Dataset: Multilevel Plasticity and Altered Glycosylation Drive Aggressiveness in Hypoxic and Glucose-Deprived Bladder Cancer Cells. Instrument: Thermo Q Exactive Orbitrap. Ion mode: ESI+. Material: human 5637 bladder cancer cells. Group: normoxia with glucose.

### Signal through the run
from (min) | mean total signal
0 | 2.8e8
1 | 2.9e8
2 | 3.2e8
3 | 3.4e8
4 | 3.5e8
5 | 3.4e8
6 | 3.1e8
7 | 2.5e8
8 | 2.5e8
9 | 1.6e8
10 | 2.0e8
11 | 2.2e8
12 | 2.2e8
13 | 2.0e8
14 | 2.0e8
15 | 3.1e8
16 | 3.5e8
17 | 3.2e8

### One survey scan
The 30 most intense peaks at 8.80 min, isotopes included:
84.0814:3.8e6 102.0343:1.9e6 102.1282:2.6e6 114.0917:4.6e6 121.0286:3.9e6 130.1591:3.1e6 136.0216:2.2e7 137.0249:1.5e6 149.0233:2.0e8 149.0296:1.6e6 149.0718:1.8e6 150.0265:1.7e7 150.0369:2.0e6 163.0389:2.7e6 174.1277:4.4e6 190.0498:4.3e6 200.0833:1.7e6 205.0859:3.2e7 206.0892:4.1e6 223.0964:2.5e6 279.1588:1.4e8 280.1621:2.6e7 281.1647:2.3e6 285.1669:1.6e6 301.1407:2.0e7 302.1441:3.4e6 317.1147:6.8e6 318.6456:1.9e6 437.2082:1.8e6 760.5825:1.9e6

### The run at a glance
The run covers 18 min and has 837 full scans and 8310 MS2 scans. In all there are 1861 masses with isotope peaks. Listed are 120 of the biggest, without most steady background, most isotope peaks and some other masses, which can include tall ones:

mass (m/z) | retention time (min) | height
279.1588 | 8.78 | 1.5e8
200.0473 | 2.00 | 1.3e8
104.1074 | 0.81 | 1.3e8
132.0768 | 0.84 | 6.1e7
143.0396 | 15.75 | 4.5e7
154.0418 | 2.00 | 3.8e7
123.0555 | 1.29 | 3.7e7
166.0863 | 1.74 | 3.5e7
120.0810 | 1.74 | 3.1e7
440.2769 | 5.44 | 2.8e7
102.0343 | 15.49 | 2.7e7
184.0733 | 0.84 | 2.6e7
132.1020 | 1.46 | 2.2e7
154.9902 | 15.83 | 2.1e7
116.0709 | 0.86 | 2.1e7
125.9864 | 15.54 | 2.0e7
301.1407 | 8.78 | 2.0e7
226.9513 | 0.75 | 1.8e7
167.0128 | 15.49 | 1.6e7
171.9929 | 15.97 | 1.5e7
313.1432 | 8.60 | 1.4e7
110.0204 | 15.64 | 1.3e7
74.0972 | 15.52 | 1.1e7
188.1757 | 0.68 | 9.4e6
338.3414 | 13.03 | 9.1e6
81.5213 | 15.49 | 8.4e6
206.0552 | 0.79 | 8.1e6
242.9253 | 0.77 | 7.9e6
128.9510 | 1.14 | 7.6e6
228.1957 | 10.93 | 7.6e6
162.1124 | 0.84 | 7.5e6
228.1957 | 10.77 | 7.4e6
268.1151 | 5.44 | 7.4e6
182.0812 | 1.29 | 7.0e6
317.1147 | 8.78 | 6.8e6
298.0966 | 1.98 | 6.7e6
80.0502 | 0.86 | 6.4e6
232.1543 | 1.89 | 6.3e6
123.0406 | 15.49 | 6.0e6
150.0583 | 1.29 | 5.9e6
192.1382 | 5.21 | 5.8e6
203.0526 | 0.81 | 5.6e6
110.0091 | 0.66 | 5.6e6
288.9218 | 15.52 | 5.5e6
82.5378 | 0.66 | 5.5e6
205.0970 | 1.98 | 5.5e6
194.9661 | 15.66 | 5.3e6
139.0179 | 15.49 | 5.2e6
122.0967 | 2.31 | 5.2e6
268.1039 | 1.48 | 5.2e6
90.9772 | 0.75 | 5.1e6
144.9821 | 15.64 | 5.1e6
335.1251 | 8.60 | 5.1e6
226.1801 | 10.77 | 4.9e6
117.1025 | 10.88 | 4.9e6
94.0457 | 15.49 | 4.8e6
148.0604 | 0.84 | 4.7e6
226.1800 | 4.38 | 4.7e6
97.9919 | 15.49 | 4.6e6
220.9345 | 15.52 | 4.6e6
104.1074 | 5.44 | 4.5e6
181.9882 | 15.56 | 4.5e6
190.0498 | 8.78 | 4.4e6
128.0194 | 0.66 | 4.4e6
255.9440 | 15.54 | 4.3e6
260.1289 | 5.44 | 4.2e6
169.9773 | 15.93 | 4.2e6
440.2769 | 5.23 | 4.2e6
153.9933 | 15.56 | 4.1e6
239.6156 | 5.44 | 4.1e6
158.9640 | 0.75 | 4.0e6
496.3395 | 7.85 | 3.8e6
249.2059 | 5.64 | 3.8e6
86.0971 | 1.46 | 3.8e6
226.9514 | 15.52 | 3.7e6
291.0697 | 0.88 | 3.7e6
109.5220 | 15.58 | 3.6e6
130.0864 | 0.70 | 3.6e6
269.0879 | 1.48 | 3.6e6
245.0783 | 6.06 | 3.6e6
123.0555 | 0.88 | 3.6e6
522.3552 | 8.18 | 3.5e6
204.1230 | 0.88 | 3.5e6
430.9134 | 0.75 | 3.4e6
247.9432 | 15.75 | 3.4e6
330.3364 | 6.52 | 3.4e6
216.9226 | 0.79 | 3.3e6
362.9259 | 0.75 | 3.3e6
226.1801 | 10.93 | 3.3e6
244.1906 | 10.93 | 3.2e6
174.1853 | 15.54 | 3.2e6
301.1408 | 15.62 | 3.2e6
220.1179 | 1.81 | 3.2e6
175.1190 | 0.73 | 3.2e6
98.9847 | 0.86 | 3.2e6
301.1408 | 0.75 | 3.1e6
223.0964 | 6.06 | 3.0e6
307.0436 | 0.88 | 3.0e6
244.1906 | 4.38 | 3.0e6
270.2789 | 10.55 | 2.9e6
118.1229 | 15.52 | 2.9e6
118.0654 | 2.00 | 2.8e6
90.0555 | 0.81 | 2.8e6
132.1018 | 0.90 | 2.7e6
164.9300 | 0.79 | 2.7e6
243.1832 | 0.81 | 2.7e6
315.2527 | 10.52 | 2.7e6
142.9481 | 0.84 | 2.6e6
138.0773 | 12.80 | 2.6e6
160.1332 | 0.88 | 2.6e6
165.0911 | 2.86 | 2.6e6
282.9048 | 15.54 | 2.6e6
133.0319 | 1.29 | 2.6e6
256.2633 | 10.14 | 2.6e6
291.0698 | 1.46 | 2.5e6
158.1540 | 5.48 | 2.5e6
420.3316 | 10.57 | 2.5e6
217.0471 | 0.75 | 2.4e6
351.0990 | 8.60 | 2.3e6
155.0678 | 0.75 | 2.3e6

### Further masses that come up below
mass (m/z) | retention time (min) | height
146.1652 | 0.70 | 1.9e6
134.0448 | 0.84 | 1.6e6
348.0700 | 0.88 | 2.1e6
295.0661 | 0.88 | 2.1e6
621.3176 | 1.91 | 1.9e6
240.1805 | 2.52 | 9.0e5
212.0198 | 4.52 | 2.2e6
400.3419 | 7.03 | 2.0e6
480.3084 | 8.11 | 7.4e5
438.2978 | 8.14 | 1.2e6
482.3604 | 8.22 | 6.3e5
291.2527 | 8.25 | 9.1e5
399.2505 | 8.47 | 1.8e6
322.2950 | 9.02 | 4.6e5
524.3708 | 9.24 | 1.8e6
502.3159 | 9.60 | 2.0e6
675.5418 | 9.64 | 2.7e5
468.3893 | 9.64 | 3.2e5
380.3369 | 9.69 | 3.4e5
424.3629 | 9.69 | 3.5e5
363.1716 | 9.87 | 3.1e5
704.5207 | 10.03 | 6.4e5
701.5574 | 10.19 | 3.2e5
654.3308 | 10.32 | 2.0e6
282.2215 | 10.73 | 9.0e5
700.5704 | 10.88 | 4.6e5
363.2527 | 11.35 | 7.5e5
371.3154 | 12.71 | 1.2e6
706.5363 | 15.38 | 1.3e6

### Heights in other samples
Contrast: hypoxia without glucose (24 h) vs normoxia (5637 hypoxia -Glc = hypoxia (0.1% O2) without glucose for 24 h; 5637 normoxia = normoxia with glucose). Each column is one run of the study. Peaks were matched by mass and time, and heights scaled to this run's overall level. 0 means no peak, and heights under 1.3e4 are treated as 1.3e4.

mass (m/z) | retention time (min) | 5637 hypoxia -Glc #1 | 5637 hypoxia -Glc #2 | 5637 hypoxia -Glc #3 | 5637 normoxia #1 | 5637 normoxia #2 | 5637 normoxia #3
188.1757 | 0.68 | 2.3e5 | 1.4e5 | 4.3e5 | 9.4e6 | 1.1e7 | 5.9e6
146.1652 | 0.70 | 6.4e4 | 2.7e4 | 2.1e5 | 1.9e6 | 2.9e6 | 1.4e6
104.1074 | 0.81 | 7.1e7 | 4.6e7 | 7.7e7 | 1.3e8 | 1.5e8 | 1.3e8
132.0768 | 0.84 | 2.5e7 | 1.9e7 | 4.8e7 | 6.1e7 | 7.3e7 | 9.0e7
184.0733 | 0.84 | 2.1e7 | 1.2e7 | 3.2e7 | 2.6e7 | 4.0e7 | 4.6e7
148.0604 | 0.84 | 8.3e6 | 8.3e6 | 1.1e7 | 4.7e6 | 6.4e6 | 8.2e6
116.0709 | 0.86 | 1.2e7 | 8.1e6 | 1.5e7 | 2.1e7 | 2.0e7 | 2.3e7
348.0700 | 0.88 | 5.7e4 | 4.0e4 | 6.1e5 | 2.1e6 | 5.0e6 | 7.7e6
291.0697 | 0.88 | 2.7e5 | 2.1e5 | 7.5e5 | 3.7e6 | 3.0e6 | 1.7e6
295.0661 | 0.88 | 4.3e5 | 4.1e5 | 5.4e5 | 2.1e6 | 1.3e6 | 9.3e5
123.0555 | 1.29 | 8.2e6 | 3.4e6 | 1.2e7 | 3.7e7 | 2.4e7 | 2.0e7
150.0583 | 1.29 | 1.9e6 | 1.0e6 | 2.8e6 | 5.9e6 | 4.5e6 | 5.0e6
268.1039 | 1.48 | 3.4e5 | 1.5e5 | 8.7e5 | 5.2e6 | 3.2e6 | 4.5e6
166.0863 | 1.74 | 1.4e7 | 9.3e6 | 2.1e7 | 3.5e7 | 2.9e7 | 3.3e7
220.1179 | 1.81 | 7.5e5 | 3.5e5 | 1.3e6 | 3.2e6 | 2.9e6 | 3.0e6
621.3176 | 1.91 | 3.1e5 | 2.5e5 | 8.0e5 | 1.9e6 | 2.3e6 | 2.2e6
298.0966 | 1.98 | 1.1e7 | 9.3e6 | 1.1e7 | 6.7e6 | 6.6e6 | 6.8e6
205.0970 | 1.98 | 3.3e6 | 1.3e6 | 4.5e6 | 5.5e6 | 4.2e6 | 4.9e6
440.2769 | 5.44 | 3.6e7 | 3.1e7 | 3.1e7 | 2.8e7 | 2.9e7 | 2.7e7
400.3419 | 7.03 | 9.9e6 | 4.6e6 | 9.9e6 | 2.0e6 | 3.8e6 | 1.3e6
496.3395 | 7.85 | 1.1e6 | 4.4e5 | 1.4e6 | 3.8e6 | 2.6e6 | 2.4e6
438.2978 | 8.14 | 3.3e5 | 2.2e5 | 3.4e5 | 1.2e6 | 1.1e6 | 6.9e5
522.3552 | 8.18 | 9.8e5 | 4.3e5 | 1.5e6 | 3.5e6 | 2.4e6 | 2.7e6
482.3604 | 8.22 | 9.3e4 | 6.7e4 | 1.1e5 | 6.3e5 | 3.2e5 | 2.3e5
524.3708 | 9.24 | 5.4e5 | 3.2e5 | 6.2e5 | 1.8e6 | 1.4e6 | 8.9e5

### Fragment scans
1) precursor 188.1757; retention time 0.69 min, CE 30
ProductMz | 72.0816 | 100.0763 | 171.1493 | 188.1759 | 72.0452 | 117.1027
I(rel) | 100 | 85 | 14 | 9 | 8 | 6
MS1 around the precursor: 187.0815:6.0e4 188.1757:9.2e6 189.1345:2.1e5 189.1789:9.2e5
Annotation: Putatively N1-Acetylspermidine (C9H21N3O, [M+H]+): CC(=O)NCCCNCCCCN. (Carboximidic acids and derivatives).
Peak formulas, by exact mass:
72.0452 C3H6NO+
72.0816 C4H10N+ (*CCCCN)
100.0763 C5H10NO+ (*CCCNC(C)=O)
117.1027 C5H13N2O+ (*NCCCNC(C)=O)
171.1493 C9H19N2O+ (NH3 lost)
188.1759 C9H22N3O+ (precursor)

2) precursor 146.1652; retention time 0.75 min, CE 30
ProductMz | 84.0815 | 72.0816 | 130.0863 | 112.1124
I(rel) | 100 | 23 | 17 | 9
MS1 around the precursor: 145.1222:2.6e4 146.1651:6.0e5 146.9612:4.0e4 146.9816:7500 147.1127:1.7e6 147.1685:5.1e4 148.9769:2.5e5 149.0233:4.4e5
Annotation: spermidine, NCCCCNCCCN; C7H19N3, [M+H]+. No standard was run. Much of the strong signal is not assigned to this ion.

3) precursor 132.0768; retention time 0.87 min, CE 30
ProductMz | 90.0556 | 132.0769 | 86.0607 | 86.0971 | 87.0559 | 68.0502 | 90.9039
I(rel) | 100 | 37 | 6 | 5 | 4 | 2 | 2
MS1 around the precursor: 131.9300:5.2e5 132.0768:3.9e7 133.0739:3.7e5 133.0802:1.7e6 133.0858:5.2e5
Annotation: [M+H]+ of C4H9N3O2, probably Creatine, CN(CC(=O)O)C(=N)N. Estimated probability 0.88. Class: Carboxylic acids and derivatives.
Structure candidates for C4H9N3O2 [M+H]+, most likely first:
88% Creatine, CN(CC(=O)O)C(=N)N
12% something else
Peak formulas, by exact mass:
90.0556 C3H8NO2+ (CH2N2 lost)
132.0769 C4H10N3O2+ (precursor)

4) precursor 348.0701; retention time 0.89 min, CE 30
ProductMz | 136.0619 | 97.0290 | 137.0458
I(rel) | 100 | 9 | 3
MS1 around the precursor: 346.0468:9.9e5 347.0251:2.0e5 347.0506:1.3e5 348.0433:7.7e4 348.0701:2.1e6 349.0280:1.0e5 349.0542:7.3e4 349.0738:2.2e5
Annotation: Likely adenosine 5'-monophosphate, Nc1ncnc2c1ncn2C1OC(COP(=O)(O)O)C(O)C1O or a close isomer (C10H14N5O7P, [M+H]+). Estimated probability 0.84.
Structure candidates for C10H14N5O7P [M+H]+, most likely first:
41% adenosine 5'-monophosphate, Nc1ncnc2c1ncn2C1OC(COP(=O)(O)O)C(O)C1O
19% 2'-Adenylic acid, Nc1ncnc2c1ncn2C1OC(CO)C(O)C1OP(=O)(O)O
4% Alpha-adenosine monophosphate, Nc1ncnc2ncn(C3OC(COP(=O)(O)O)C(O)C3O)c12
3% 3'-AMP, Nc1ncnc2c1ncn2C1OC(CO)C(OP(=O)(O)O)C1O
33% something else
Peak formulas, by exact mass:
97.0290 C5H5O2+

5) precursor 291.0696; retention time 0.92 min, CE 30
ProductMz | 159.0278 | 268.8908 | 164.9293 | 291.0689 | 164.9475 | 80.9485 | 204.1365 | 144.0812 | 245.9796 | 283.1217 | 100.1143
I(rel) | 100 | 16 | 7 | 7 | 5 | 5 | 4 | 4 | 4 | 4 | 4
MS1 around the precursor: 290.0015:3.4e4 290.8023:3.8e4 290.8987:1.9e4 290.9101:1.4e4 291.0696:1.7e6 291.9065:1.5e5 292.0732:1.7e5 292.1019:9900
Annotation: [M+Na]+ of C10H12N4O5; best candidate, uncertain: Inosine, O=c1nc[nH]c2c1ncn2C1OC(CO)C(O)C1O. Estimated probability 0.55. Class: Purine nucleosides. This scan alone may not settle the call.
Structure candidates for C10H12N4O5 [M+Na]+, most likely first:
55% Inosine, O=c1nc[nH]c2c1ncn2C1OC(CO)C(O)C1O
5% O=C1N=CN=C2C1C=NN2C1OC(CO)C(O)C1O
40% something else
Peak formulas, by exact mass:
159.0278 C5H4N4NaO+
291.0689 C10H12N4NaO5+ (precursor)

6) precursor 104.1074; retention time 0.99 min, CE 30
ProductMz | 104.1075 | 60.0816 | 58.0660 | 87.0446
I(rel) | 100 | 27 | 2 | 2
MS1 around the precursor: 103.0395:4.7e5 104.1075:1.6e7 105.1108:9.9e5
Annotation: Choline, C[N+](C)(C)CCO; C5H14NO, [M]+. No standard was run. Estimated probability 0.93. Class: Organonitrogen compounds.
Structure candidates for C5H14NO [M]+, most likely first:
93% Choline, C[N+](C)(C)CCO
7% something else
Peak formulas, by exact mass:
58.0660 C3H8N+ dimethyliminium
60.0816 C3H10N+ protonated trimethylamine
104.1075 C5H14NO+ (precursor)

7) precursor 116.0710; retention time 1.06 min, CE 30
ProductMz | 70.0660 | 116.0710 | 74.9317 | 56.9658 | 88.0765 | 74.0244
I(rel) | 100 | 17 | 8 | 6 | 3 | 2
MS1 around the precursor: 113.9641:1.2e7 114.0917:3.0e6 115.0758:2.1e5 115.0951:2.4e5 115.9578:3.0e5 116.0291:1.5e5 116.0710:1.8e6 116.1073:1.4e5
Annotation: Proline, O=C(O)C1CCCN1; C5H9NO2, [M+H]+. No standard was run. Estimated probability 0.91. Class: Carboxylic acids and derivatives.
Structure candidates for C5H9NO2 [M+H]+, most likely first:
91% Proline, O=C(O)C1CCCN1
9% something else
Peak formulas, by exact mass:
70.0660 C4H8N+ pyrrolinium (proline/pyrrolidine immonium)
116.0710 C5H10NO2+ (precursor)

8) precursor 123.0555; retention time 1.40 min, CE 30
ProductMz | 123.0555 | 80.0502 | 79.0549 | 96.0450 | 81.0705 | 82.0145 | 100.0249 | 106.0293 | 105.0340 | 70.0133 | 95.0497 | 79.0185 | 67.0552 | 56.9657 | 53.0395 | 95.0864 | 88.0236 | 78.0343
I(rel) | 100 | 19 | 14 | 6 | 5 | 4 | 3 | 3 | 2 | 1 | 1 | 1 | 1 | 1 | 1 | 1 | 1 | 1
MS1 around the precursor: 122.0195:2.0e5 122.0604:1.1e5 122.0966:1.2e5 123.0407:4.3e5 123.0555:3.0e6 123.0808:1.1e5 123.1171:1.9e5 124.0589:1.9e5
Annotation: Nicotinamide, NC(=O)c1cccnc1; C6H6N2O, [M+H]+. No standard was run.

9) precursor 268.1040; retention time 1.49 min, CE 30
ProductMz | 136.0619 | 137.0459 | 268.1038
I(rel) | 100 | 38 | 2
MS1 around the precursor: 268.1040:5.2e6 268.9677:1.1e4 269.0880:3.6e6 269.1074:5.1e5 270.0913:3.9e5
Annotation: [M+H]+ of C10H13N5O4, probably Adenosine, Nc1ncnc2c1ncn2C1OC(CO)C(O)C1O. Estimated probability 0.78. Class: Purine nucleosides.
Structure candidates for C10H13N5O4 [M+H]+, most likely first:
78% Adenosine, Nc1ncnc2c1ncn2C1OC(CO)C(O)C1O
22% something else
Peak formulas, by exact mass:
136.0619 C5H6N5+ protonated adenine
137.0459 C5H5N4O+
268.1038 C10H14N5O4+ (precursor)

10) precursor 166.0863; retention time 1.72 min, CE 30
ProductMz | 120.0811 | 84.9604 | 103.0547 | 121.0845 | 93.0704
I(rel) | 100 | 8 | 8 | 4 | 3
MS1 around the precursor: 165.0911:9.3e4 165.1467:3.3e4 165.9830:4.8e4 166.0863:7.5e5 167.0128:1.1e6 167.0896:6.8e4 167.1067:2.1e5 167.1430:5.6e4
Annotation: Neutral formula C9H11NO2 ([M+H]+); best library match Phenylalanine, SMILES NC(Cc1ccccc1)C(=O)O. (Carboxylic acids and derivatives).
Peak formulas, by exact mass:
93.0704 C7H9+ (C2H3NO2 lost)
103.0547 C8H7+ (CH5NO2 lost)
120.0811 C8H10N+ (CH2O2 lost)

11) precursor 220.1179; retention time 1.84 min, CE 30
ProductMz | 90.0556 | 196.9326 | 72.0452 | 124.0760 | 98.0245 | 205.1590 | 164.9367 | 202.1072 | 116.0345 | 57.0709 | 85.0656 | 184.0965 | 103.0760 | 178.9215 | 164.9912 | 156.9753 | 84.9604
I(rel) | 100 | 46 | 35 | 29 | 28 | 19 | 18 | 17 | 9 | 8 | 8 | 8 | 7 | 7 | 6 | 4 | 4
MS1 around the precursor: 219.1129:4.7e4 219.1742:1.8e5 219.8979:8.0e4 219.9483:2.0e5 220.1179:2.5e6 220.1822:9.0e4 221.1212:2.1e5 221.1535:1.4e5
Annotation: [M+H]+ of C9H17NO5; best candidate, uncertain: pantothenic acid, CC(C)(CO)C(O)C(=O)NCCC(=O)O. Estimated probability 0.62.
Structure candidates for C9H17NO5 [M+H]+, most likely first:
62% pantothenic acid, CC(C)(CO)C(O)C(=O)NCCC(=O)O
7% CC(C)(CO)C(O)C(=O)OCCC(N)=O
4% 3-[(3,5-dihydroxy-3-methylpentanoyl)amino]propanoic acid, CC(O)(CCO)CC(=O)NCCC(=O)O
27% something else
Peak formulas, by exact mass:
57.0709 C4H9+
72.0452 C3H6NO+
85.0656 C5H9O+
90.0556 C3H8NO2+
98.0245 C4H4NO2+
103.0760 C5H11O2+
116.0345 C4H6NO3+
124.0760 C7H10NO+
202.1072 C9H16NO4+ (H2O lost)

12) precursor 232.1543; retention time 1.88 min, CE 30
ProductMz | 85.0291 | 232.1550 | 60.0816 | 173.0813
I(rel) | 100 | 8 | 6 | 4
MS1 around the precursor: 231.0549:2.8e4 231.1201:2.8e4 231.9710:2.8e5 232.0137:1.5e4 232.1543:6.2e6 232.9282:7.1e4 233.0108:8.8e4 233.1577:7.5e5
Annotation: CAR 4:0, C11H22NO4, [M]+ (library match). Class: acylcarnitine.
Peak formulas, by exact mass:
60.0816 C3H10N+
85.0291 C4H5O2+
173.0813 C8H13O4+ (C3H9N lost)
232.1550 C11H22NO4+ (precursor)

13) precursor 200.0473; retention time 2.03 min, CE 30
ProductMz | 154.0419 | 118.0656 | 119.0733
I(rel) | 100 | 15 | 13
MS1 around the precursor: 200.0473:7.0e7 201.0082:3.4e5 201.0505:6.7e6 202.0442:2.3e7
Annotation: [M+H]+ of C9H10ClNO2, probably Fenclonine, NC(Cc1ccc(Cl)cc1)C(=O)O. Estimated probability 0.87. Class: Carboxylic acids and derivatives.
Structure candidates for C9H10ClNO2 [M+H]+, most likely first:
87% Fenclonine, NC(Cc1ccc(Cl)cc1)C(=O)O
13% something else
Peak formulas, by exact mass:
118.0656 C8H8N+ (CH3ClO2 lost)
119.0733 C8H9N+•
154.0419 C8H9ClN+ (CH2O2 lost)

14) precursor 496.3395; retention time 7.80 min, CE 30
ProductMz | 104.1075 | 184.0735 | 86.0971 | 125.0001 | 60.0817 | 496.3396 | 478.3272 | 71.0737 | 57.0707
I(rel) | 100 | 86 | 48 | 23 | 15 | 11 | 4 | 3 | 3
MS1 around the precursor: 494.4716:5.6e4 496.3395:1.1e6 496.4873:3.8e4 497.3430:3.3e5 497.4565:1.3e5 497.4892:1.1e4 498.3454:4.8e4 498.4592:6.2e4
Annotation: Lipid: LPC 16:0 (C24H50NO7P, [M+H]+).
Peak formulas, by exact mass:
60.0817 C3H10N+
86.0971 C5H12N+
104.1075 C5H14NO+
125.0001 C2H6O4P+
184.0735 C5H15NO4P+
496.3396 C24H51NO7P+ (precursor)

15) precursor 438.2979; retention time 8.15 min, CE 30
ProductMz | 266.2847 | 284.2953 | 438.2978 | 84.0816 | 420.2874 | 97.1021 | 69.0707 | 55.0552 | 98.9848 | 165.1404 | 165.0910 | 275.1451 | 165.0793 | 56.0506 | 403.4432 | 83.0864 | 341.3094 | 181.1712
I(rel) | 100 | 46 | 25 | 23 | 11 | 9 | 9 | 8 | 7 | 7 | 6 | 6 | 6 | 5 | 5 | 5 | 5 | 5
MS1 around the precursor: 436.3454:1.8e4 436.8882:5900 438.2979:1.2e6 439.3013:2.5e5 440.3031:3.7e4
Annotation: Tentative: LPE O-16:1 (C21H44NO6P, [M+H]+). Compound class: ether lysophosphatidylethanolamine.
Peak formulas, by exact mass:
83.0864 C6H11+
84.0816 C5H10N+
97.1021 C7H13+
98.9848 H4O4P+
266.2847 C18H36N+
284.2953 C18H38NO+
438.2978 C21H45NO6P+ (precursor)

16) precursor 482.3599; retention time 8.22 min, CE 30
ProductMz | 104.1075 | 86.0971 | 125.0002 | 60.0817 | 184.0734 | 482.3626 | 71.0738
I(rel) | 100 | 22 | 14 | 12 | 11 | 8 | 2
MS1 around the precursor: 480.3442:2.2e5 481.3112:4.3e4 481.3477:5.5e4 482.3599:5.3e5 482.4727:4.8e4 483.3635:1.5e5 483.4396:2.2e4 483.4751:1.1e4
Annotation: Lipid LPC O-16:0 (C24H52NO6P, [M+H]+), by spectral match. Branching and the place of the chain on the backbone are not determined. Compound class: ether lysophosphatidylcholine.
Peak formulas, by exact mass:
60.0817 C3H10N+
86.0971 C5H12N+
104.1075 C5H14NO+
125.0002 C2H6O4P+
184.0734 C5H15NO4P+
482.3626 C24H53NO6P+ (precursor)

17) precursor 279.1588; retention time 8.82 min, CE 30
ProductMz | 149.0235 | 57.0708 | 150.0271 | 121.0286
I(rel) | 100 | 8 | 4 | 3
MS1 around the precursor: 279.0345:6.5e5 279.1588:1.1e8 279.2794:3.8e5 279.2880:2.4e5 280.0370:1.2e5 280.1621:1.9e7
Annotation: Tentatively Dibutyl phthalate, CCCCOC(=O)c1ccccc1C(=O)OCCCC or a related isomer (C16H22O4, [M+H]+). Estimated probability 0.68. Class: Benzene and substituted derivatives.
Peak formulas, by exact mass:
57.0708 C4H9+
149.0235 C8H5O3+

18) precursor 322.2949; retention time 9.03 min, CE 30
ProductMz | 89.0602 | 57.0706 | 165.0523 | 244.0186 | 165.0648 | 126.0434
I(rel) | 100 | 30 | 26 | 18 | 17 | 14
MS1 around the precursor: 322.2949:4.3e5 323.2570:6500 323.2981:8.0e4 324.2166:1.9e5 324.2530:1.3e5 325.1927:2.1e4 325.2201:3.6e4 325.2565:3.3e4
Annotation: Tentatively 2-[2-(2-undecoxyethoxy)ethoxy]ethanol, CCCCCCCCCCCOCCOCCOCCO or a related isomer (C17H36O4, [M+NH4]+). Estimated probability 0.67. Class: Organooxygen compounds. This scan alone may not settle the call.
Peak formulas, by exact mass:
57.0706 C4H9+

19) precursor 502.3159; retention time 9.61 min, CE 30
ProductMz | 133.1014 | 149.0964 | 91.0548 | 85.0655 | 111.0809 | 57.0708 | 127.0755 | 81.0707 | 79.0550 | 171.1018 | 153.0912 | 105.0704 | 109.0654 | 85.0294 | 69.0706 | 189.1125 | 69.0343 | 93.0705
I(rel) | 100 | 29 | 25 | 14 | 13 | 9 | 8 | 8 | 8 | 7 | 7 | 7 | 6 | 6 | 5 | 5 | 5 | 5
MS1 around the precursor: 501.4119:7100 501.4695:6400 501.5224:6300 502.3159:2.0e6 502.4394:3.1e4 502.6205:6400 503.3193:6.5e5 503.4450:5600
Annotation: C29H40O6, [M+NH4]+: CCCc1ccc(C2OC(C(O)CO)C3OC(c4ccc(CCC)cc4)OC(CCC)C3O2)cc1 or an isomer (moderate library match). (Benzenoids > Benzene and substituted derivatives).
Peak formulas, by exact mass:
79.0550 C6H7+
85.0655 C5H9O+
91.0548 C7H7+
105.0704 C8H9+
109.0654 C7H9O+
133.1014 C10H13+
149.0964 C10H13O+
153.0912 C9H13O2+
171.1018 C9H15O3+
189.1125 C9H17O4+

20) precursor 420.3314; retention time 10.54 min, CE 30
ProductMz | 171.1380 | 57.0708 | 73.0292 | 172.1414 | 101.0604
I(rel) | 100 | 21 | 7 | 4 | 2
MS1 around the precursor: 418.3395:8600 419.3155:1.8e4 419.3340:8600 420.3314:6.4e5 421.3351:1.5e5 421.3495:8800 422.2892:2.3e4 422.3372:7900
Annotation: [M+NH4]+ of C22H42O6, probably Triethylene glycol bis(2-ethylhexanoate), CCCCC(CC)C(=O)OCCOCCOCCOC(=O)C(CC)CCCC. Estimated probability 0.86.
Structure candidates for C22H42O6 [M+NH4]+, most likely first:
86% Triethylene glycol bis(2-ethylhexanoate), CCCCC(CC)C(=O)OCCOCCOCCOC(=O)C(CC)CCCC
14% something else
Peak formulas, by exact mass:
57.0708 C4H9+ (*CCCC)
73.0292 C3H5O2+
171.1380 C10H19O2+ (*CCOC(=O)C(CC)CCCC)

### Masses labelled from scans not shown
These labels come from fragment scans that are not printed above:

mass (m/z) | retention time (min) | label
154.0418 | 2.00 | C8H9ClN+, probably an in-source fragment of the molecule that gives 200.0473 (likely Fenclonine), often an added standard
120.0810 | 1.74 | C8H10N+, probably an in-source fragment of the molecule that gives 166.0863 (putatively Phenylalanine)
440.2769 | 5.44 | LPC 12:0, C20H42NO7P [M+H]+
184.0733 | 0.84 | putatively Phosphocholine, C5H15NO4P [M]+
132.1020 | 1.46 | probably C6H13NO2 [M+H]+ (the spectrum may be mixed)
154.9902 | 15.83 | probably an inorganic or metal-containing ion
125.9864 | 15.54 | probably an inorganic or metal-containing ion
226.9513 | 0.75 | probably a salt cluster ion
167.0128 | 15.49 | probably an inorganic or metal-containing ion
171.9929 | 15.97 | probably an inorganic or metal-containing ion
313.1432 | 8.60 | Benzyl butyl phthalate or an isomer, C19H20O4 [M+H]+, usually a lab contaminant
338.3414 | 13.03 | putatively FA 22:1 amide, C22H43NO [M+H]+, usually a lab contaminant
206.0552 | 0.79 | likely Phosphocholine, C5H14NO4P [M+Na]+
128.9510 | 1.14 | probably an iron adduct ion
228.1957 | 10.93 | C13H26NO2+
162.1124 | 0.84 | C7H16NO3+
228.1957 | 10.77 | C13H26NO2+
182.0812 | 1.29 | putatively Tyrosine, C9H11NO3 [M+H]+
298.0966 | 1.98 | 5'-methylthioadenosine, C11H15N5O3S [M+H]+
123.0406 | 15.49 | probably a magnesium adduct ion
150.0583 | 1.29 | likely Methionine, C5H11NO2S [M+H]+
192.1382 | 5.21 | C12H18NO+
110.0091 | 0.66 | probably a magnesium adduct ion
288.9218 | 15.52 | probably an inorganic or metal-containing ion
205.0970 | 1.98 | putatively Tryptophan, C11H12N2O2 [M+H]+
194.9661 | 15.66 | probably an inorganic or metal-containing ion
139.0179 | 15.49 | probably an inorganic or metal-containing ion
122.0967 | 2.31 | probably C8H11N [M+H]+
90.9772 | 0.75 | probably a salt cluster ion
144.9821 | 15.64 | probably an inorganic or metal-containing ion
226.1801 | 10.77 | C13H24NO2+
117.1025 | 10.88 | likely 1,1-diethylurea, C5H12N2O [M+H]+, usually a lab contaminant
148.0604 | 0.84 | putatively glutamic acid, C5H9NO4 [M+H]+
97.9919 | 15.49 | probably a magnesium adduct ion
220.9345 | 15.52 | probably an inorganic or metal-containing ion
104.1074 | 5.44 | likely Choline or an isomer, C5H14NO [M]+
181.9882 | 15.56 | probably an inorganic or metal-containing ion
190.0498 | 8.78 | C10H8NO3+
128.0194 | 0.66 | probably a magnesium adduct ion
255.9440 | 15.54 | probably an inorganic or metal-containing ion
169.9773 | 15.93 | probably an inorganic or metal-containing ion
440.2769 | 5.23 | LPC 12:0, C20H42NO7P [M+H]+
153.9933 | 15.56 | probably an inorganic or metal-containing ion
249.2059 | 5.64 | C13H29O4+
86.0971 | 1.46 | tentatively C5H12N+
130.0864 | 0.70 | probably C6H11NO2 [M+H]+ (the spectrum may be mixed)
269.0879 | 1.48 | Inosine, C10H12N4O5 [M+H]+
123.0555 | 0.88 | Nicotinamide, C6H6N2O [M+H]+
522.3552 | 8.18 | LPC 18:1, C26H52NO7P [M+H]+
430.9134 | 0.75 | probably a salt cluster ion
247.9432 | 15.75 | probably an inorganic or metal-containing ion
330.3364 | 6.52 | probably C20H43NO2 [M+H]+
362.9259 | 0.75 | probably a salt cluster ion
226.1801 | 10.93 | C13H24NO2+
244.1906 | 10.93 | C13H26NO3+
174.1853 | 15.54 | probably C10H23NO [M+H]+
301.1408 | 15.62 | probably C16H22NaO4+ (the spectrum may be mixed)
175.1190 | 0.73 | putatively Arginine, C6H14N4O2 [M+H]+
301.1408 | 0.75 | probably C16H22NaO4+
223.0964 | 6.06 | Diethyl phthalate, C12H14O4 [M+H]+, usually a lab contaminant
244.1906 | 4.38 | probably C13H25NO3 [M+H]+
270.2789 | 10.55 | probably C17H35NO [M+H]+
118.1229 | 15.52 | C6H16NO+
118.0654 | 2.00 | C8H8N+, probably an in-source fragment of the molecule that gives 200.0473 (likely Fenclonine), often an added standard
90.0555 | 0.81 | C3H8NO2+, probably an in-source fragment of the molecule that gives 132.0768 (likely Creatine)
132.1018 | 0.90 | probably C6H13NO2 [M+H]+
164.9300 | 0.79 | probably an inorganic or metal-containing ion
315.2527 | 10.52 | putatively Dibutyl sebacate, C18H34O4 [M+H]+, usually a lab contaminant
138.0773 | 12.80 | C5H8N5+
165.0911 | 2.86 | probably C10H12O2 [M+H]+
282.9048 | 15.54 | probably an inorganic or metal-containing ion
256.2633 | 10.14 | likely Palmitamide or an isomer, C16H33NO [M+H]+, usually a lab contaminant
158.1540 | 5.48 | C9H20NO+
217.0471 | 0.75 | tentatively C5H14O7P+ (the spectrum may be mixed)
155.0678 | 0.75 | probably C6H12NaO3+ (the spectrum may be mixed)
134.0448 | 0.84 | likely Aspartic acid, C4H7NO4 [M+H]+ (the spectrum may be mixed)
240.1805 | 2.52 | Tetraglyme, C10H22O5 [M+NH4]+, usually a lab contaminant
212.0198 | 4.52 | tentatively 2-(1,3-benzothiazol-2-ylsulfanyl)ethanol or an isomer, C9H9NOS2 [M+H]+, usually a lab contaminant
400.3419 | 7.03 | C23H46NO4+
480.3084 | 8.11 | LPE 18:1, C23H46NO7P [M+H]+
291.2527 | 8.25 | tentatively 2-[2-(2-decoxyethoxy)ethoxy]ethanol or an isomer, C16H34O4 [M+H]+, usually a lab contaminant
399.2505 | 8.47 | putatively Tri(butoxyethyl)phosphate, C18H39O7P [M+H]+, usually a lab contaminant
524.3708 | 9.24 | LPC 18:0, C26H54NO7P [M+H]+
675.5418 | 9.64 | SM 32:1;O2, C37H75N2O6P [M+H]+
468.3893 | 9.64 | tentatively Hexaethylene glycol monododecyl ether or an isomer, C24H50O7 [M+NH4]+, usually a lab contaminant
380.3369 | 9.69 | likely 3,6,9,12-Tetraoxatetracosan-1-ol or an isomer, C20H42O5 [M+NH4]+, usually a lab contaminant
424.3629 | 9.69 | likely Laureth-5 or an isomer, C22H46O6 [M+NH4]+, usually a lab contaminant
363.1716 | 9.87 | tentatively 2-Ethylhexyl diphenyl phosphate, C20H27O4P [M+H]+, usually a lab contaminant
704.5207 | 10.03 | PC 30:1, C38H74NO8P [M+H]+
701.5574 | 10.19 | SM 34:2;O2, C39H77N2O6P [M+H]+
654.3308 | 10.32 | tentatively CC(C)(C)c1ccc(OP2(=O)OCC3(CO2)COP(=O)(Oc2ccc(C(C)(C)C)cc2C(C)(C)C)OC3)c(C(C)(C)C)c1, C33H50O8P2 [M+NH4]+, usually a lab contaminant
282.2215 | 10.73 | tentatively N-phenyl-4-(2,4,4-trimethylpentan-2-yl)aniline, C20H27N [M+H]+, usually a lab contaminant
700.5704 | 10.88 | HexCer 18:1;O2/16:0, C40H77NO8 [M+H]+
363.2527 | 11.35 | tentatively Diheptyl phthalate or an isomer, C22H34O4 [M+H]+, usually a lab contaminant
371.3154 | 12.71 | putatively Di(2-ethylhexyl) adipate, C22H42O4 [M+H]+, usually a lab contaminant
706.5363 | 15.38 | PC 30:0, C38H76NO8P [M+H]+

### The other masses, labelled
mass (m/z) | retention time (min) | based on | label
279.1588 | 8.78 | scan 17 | tentatively Dibutyl phthalate or an isomer, C16H22O4 [M+H]+, usually a lab contaminant
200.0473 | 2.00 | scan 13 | likely Fenclonine, C9H10ClNO2 [M+H]+, often an added standard
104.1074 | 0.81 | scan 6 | Choline, C5H14NO [M]+
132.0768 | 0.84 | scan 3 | likely Creatine, C4H9N3O2 [M+H]+
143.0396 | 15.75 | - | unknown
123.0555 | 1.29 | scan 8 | likely Nicotinamide, C6H6N2O [M+H]+
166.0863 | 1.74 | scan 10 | putatively Phenylalanine, C9H11NO2 [M+H]+
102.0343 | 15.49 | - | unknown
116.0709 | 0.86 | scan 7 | Proline, C5H9NO2 [M+H]+
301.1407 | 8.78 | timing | probably [M+Na]+ of the molecule that gives 279.1588 (tentatively Dibutyl phthalate or an isomer), usually a lab contaminant
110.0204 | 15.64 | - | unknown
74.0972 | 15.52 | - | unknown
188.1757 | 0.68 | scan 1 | putatively N1-Acetylspermidine, C9H21N3O [M+H]+
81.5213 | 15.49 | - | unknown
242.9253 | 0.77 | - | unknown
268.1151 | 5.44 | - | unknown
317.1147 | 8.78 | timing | probably [M+K]+ of the molecule that gives 279.1588 (tentatively Dibutyl phthalate or an isomer), usually a lab contaminant
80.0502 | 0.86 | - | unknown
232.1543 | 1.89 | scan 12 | putatively CAR 4:0, C11H22NO4 [M]+
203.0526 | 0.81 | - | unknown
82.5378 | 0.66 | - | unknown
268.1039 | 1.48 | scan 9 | likely Adenosine, C10H13N5O4 [M+H]+
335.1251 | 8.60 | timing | probably [M+Na]+ of the molecule that gives 313.1432 (Benzyl butyl phthalate or an isomer), usually a lab contaminant
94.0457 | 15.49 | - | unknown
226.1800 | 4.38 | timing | probably [M+H-H2O]+ of the molecule that gives 244.1906 (C13H25NO3)
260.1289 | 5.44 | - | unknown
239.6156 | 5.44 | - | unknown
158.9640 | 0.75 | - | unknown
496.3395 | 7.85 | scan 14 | LPC 16:0, C24H50NO7P [M+H]+
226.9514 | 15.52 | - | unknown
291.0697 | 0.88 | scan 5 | tentatively Inosine, C10H12N4O5 [M+Na]+
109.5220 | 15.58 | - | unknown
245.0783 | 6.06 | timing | probably [M+Na]+ of the molecule that gives 223.0964 (Diethyl phthalate), usually a lab contaminant
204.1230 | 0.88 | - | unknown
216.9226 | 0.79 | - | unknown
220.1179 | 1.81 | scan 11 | tentatively pantothenic acid, C9H17NO5 [M+H]+
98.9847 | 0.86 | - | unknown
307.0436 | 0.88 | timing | probably [M+K]+ of the molecule that gives 291.0697 (tentatively Inosine)
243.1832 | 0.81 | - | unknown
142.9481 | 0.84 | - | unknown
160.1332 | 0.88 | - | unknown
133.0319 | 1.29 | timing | probably [M+H-NH3]+ of the molecule that gives 150.0583 (likely Methionine)
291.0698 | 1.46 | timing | probably [M+Na]+ of the molecule that gives 269.0879 (Inosine)
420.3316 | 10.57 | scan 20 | likely Triethylene glycol bis(2-ethylhexanoate), C22H42O6 [M+NH4]+, usually a lab contaminant
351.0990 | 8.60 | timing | probably [M+K]+ of the molecule that gives 313.1432 (Benzyl butyl phthalate or an isomer), usually a lab contaminant
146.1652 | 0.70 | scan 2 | likely spermidine, C7H19N3 [M+H]+ (the spectrum may be mixed)
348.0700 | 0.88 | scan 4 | likely adenosine 5'-monophosphate or an isomer, C10H14N5O7P [M+H]+
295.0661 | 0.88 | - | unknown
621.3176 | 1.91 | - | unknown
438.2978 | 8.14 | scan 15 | tentatively LPE O-16:1 or an isomer, C21H44NO6P [M+H]+
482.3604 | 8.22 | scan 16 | putatively LPC O-16:0, C24H52NO6P [M+H]+
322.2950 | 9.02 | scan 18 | tentatively 2-[2-(2-undecoxyethoxy)ethoxy]ethanol or an isomer, C17H36O4 [M+NH4]+, usually a lab contaminant
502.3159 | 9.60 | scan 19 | tentatively CCCc1ccc(C2OC(C(O)CO)C3OC(c4ccc(CCC)cc4)OC(CCC)C3O2)cc1 or an isomer, C29H40O6 [M+NH4]+

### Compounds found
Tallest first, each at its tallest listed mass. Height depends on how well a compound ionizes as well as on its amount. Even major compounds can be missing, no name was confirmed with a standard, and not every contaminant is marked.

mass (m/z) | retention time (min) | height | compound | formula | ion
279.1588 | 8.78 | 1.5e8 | tentatively Dibutyl phthalate or an isomer, usually a lab contaminant | C16H22O4 | [M+H]+
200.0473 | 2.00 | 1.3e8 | likely Fenclonine, often an added standard | C9H10ClNO2 | [M+H]+
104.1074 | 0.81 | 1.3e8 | Choline | C5H14NO | [M]+
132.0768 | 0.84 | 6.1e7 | likely Creatine | C4H9N3O2 | [M+H]+
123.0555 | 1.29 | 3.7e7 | likely Nicotinamide | C6H6N2O | [M+H]+
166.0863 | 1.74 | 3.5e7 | putatively Phenylalanine | C9H11NO2 | [M+H]+
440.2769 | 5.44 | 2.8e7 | LPC 12:0 | C20H42NO7P | [M+H]+
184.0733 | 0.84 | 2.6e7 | putatively Phosphocholine | C5H15NO4P | [M]+
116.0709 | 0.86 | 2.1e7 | Proline | C5H9NO2 | [M+H]+
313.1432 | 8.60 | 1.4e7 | Benzyl butyl phthalate or an isomer, usually a lab contaminant | C19H20O4 | [M+H]+
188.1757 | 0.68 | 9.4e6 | putatively N1-Acetylspermidine | C9H21N3O | [M+H]+
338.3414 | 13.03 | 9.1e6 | putatively FA 22:1 amide, usually a lab contaminant | C22H43NO | [M+H]+
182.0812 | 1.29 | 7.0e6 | putatively Tyrosine | C9H11NO3 | [M+H]+
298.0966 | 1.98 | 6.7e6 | 5'-methylthioadenosine | C11H15N5O3S | [M+H]+
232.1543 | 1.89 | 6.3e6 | putatively CAR 4:0 | C11H22NO4 | [M]+
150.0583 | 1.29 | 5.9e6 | likely Methionine | C5H11NO2S | [M+H]+
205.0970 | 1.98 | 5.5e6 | putatively Tryptophan | C11H12N2O2 | [M+H]+
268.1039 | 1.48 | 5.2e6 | likely Adenosine | C10H13N5O4 | [M+H]+
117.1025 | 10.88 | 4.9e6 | likely 1,1-diethylurea, usually a lab contaminant | C5H12N2O | [M+H]+
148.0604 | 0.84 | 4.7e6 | putatively glutamic acid | C5H9NO4 | [M+H]+
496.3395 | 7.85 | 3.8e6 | LPC 16:0 | C24H50NO7P | [M+H]+
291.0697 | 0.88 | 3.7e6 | tentatively Inosine | C10H12N4O5 | [M+Na]+
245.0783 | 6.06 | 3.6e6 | Diethyl phthalate, usually a lab contaminant | C12H14O4 | probably [M+Na]+
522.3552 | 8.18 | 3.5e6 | LPC 18:1 | C26H52NO7P | [M+H]+
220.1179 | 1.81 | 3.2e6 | tentatively pantothenic acid | C9H17NO5 | [M+H]+
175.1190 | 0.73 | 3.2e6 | putatively Arginine | C6H14N4O2 | [M+H]+
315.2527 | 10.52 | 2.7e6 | putatively Dibutyl sebacate, usually a lab contaminant | C18H34O4 | [M+H]+
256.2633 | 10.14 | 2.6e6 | likely Palmitamide or an isomer, usually a lab contaminant | C16H33NO | [M+H]+
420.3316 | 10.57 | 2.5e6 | likely Triethylene glycol bis(2-ethylhexanoate), usually a lab contaminant | C22H42O6 | [M+NH4]+
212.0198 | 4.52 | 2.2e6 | tentatively 2-(1,3-benzothiazol-2-ylsulfanyl)ethanol or an isomer, usually a lab contaminant | C9H9NOS2 | [M+H]+
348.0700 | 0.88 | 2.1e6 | likely adenosine 5'-monophosphate or an isomer | C10H14N5O7P | [M+H]+
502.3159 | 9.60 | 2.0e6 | tentatively CCCc1ccc(C2OC(C(O)CO)C3OC(c4ccc(CCC)cc4)OC(CCC)C3O2)cc1 or an isomer | C29H40O6 | [M+NH4]+
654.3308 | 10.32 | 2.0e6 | tentatively CC(C)(C)c1ccc(OP2(=O)OCC3(CO2)COP(=O)(Oc2ccc(C(C)(C)C)cc2C(C)(C)C)OC3)c(C(C)(C)C)c1, usually a lab contaminant | C33H50O8P2 | [M+NH4]+
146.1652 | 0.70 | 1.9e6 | likely spermidine (the spectrum may be mixed) | C7H19N3 | [M+H]+
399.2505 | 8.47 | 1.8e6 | putatively Tri(butoxyethyl)phosphate, usually a lab contaminant | C18H39O7P | [M+H]+
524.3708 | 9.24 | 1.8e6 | LPC 18:0 | C26H54NO7P | [M+H]+
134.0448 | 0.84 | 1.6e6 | likely Aspartic acid (the spectrum may be mixed) | C4H7NO4 | [M+H]+
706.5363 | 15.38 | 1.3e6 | PC 30:0 | C38H76NO8P | [M+H]+
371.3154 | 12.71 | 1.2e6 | putatively Di(2-ethylhexyl) adipate, usually a lab contaminant | C22H42O4 | [M+H]+
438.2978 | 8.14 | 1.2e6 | tentatively LPE O-16:1 or an isomer | C21H44NO6P | [M+H]+
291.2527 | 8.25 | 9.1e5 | tentatively 2-[2-(2-decoxyethoxy)ethoxy]ethanol or an isomer, usually a lab contaminant | C16H34O4 | [M+H]+
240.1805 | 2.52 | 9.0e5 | Tetraglyme, usually a lab contaminant | C10H22O5 | [M+NH4]+
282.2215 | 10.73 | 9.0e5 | tentatively N-phenyl-4-(2,4,4-trimethylpentan-2-yl)aniline, usually a lab contaminant | C20H27N | [M+H]+
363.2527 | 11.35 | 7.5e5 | tentatively Diheptyl phthalate or an isomer, usually a lab contaminant | C22H34O4 | [M+H]+
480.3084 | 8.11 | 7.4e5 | LPE 18:1 | C23H46NO7P | [M+H]+
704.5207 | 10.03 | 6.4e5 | PC 30:1 | C38H74NO8P | [M+H]+
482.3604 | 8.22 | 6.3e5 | putatively LPC O-16:0 | C24H52NO6P | [M+H]+
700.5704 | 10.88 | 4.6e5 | HexCer 18:1;O2/16:0 | C40H77NO8 | [M+H]+
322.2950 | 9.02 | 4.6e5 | tentatively 2-[2-(2-undecoxyethoxy)ethoxy]ethanol or an isomer, usually a lab contaminant | C17H36O4 | [M+NH4]+
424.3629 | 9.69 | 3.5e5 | likely Laureth-5 or an isomer, usually a lab contaminant | C22H46O6 | [M+NH4]+
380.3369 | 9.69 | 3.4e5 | likely 3,6,9,12-Tetraoxatetracosan-1-ol or an isomer, usually a lab contaminant | C20H42O5 | [M+NH4]+
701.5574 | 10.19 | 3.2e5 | SM 34:2;O2 | C39H77N2O6P | [M+H]+
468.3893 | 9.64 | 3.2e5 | tentatively Hexaethylene glycol monododecyl ether or an isomer, usually a lab contaminant | C24H50O7 | [M+NH4]+
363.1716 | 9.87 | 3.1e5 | tentatively 2-Ethylhexyl diphenyl phosphate, usually a lab contaminant | C20H27O4P | [M+H]+
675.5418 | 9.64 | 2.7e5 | SM 32:1;O2 | C37H75N2O6P | [M+H]+

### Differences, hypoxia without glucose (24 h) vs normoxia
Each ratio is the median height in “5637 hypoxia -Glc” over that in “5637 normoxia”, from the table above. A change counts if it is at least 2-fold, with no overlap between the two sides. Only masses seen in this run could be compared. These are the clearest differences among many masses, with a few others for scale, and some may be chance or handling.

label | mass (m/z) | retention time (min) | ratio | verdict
C23H46NO4+ | 400.3419 | 7.03 | 5 | more in 5637 hypoxia -Glc
5'-methylthioadenosine, C11H15N5O3S [M+H]+ | 298.0966 | 1.98 | 1.6 | not clearly different
putatively glutamic acid, C5H9NO4 [M+H]+ | 148.0604 | 0.84 | 1.3 | not clearly different
LPC 12:0, C20H42NO7P [M+H]+ | 440.2769 | 5.44 | 1.1 | not clearly different
putatively Tryptophan, C11H12N2O2 [M+H]+ | 205.0970 | 1.98 | 0.673 | not clearly different
Proline, C5H9NO2 [M+H]+ | 116.0709 | 0.86 | 0.57 | not clearly different
Choline, C5H14NO [M]+ | 104.1074 | 0.81 | 0.55 | not clearly different
putatively Phosphocholine, C5H15NO4P [M]+ | 184.0733 | 0.84 | 0.53 | not clearly different
putatively Phenylalanine, C9H11NO2 [M+H]+ | 166.0863 | 1.74 | 0.42 | less in 5637 hypoxia -Glc
LPC 16:0, C24H50NO7P [M+H]+ | 496.3395 | 7.85 | 0.42 | less in 5637 hypoxia -Glc
LPC 18:0, C26H54NO7P [M+H]+ | 524.3708 | 9.24 | 0.39 | less in 5637 hypoxia -Glc
likely Methionine, C5H11NO2S [M+H]+ | 150.0583 | 1.29 | 0.38 | less in 5637 hypoxia -Glc
LPC 18:1, C26H52NO7P [M+H]+ | 522.3552 | 8.18 | 0.36 | less in 5637 hypoxia -Glc
likely Creatine, C4H9N3O2 [M+H]+ | 132.0768 | 0.84 | 0.34 | less in 5637 hypoxia -Glc
likely Nicotinamide, C6H6N2O [M+H]+ | 123.0555 | 1.29 | 0.34 | less in 5637 hypoxia -Glc
unknown | 295.0661 | 0.88 | 0.33 | less in 5637 hypoxia -Glc
tentatively LPE O-16:1 or an isomer, C21H44NO6P [M+H]+ | 438.2978 | 8.14 | 0.3 | less in 5637 hypoxia -Glc
putatively LPC O-16:0, C24H52NO6P [M+H]+ | 482.3604 | 8.22 | 0.29 | less in 5637 hypoxia -Glc
tentatively pantothenic acid, C9H17NO5 [M+H]+ | 220.1179 | 1.81 | 0.25 | less in 5637 hypoxia -Glc
unknown | 621.3176 | 1.91 | 0.14 | less in 5637 hypoxia -Glc
tentatively Inosine, C10H12N4O5 [M+Na]+ | 291.0697 | 0.88 | 0.09 | less in 5637 hypoxia -Glc
likely Adenosine, C10H13N5O4 [M+H]+ | 268.1039 | 1.48 | 0.076 | less in 5637 hypoxia -Glc
likely spermidine, C7H19N3 [M+H]+ (the spectrum may be mixed) | 146.1652 | 0.70 | 0.034 | less in 5637 hypoxia -Glc
putatively N1-Acetylspermidine, C9H21N3O [M+H]+ | 188.1757 | 0.68 | 0.024 | less in 5637 hypoxia -Glc
likely adenosine 5'-monophosphate or an isomer, C10H14N5O7P [M+H]+ | 348.0700 | 0.88 | 0.011 | less in 5637 hypoxia -Glc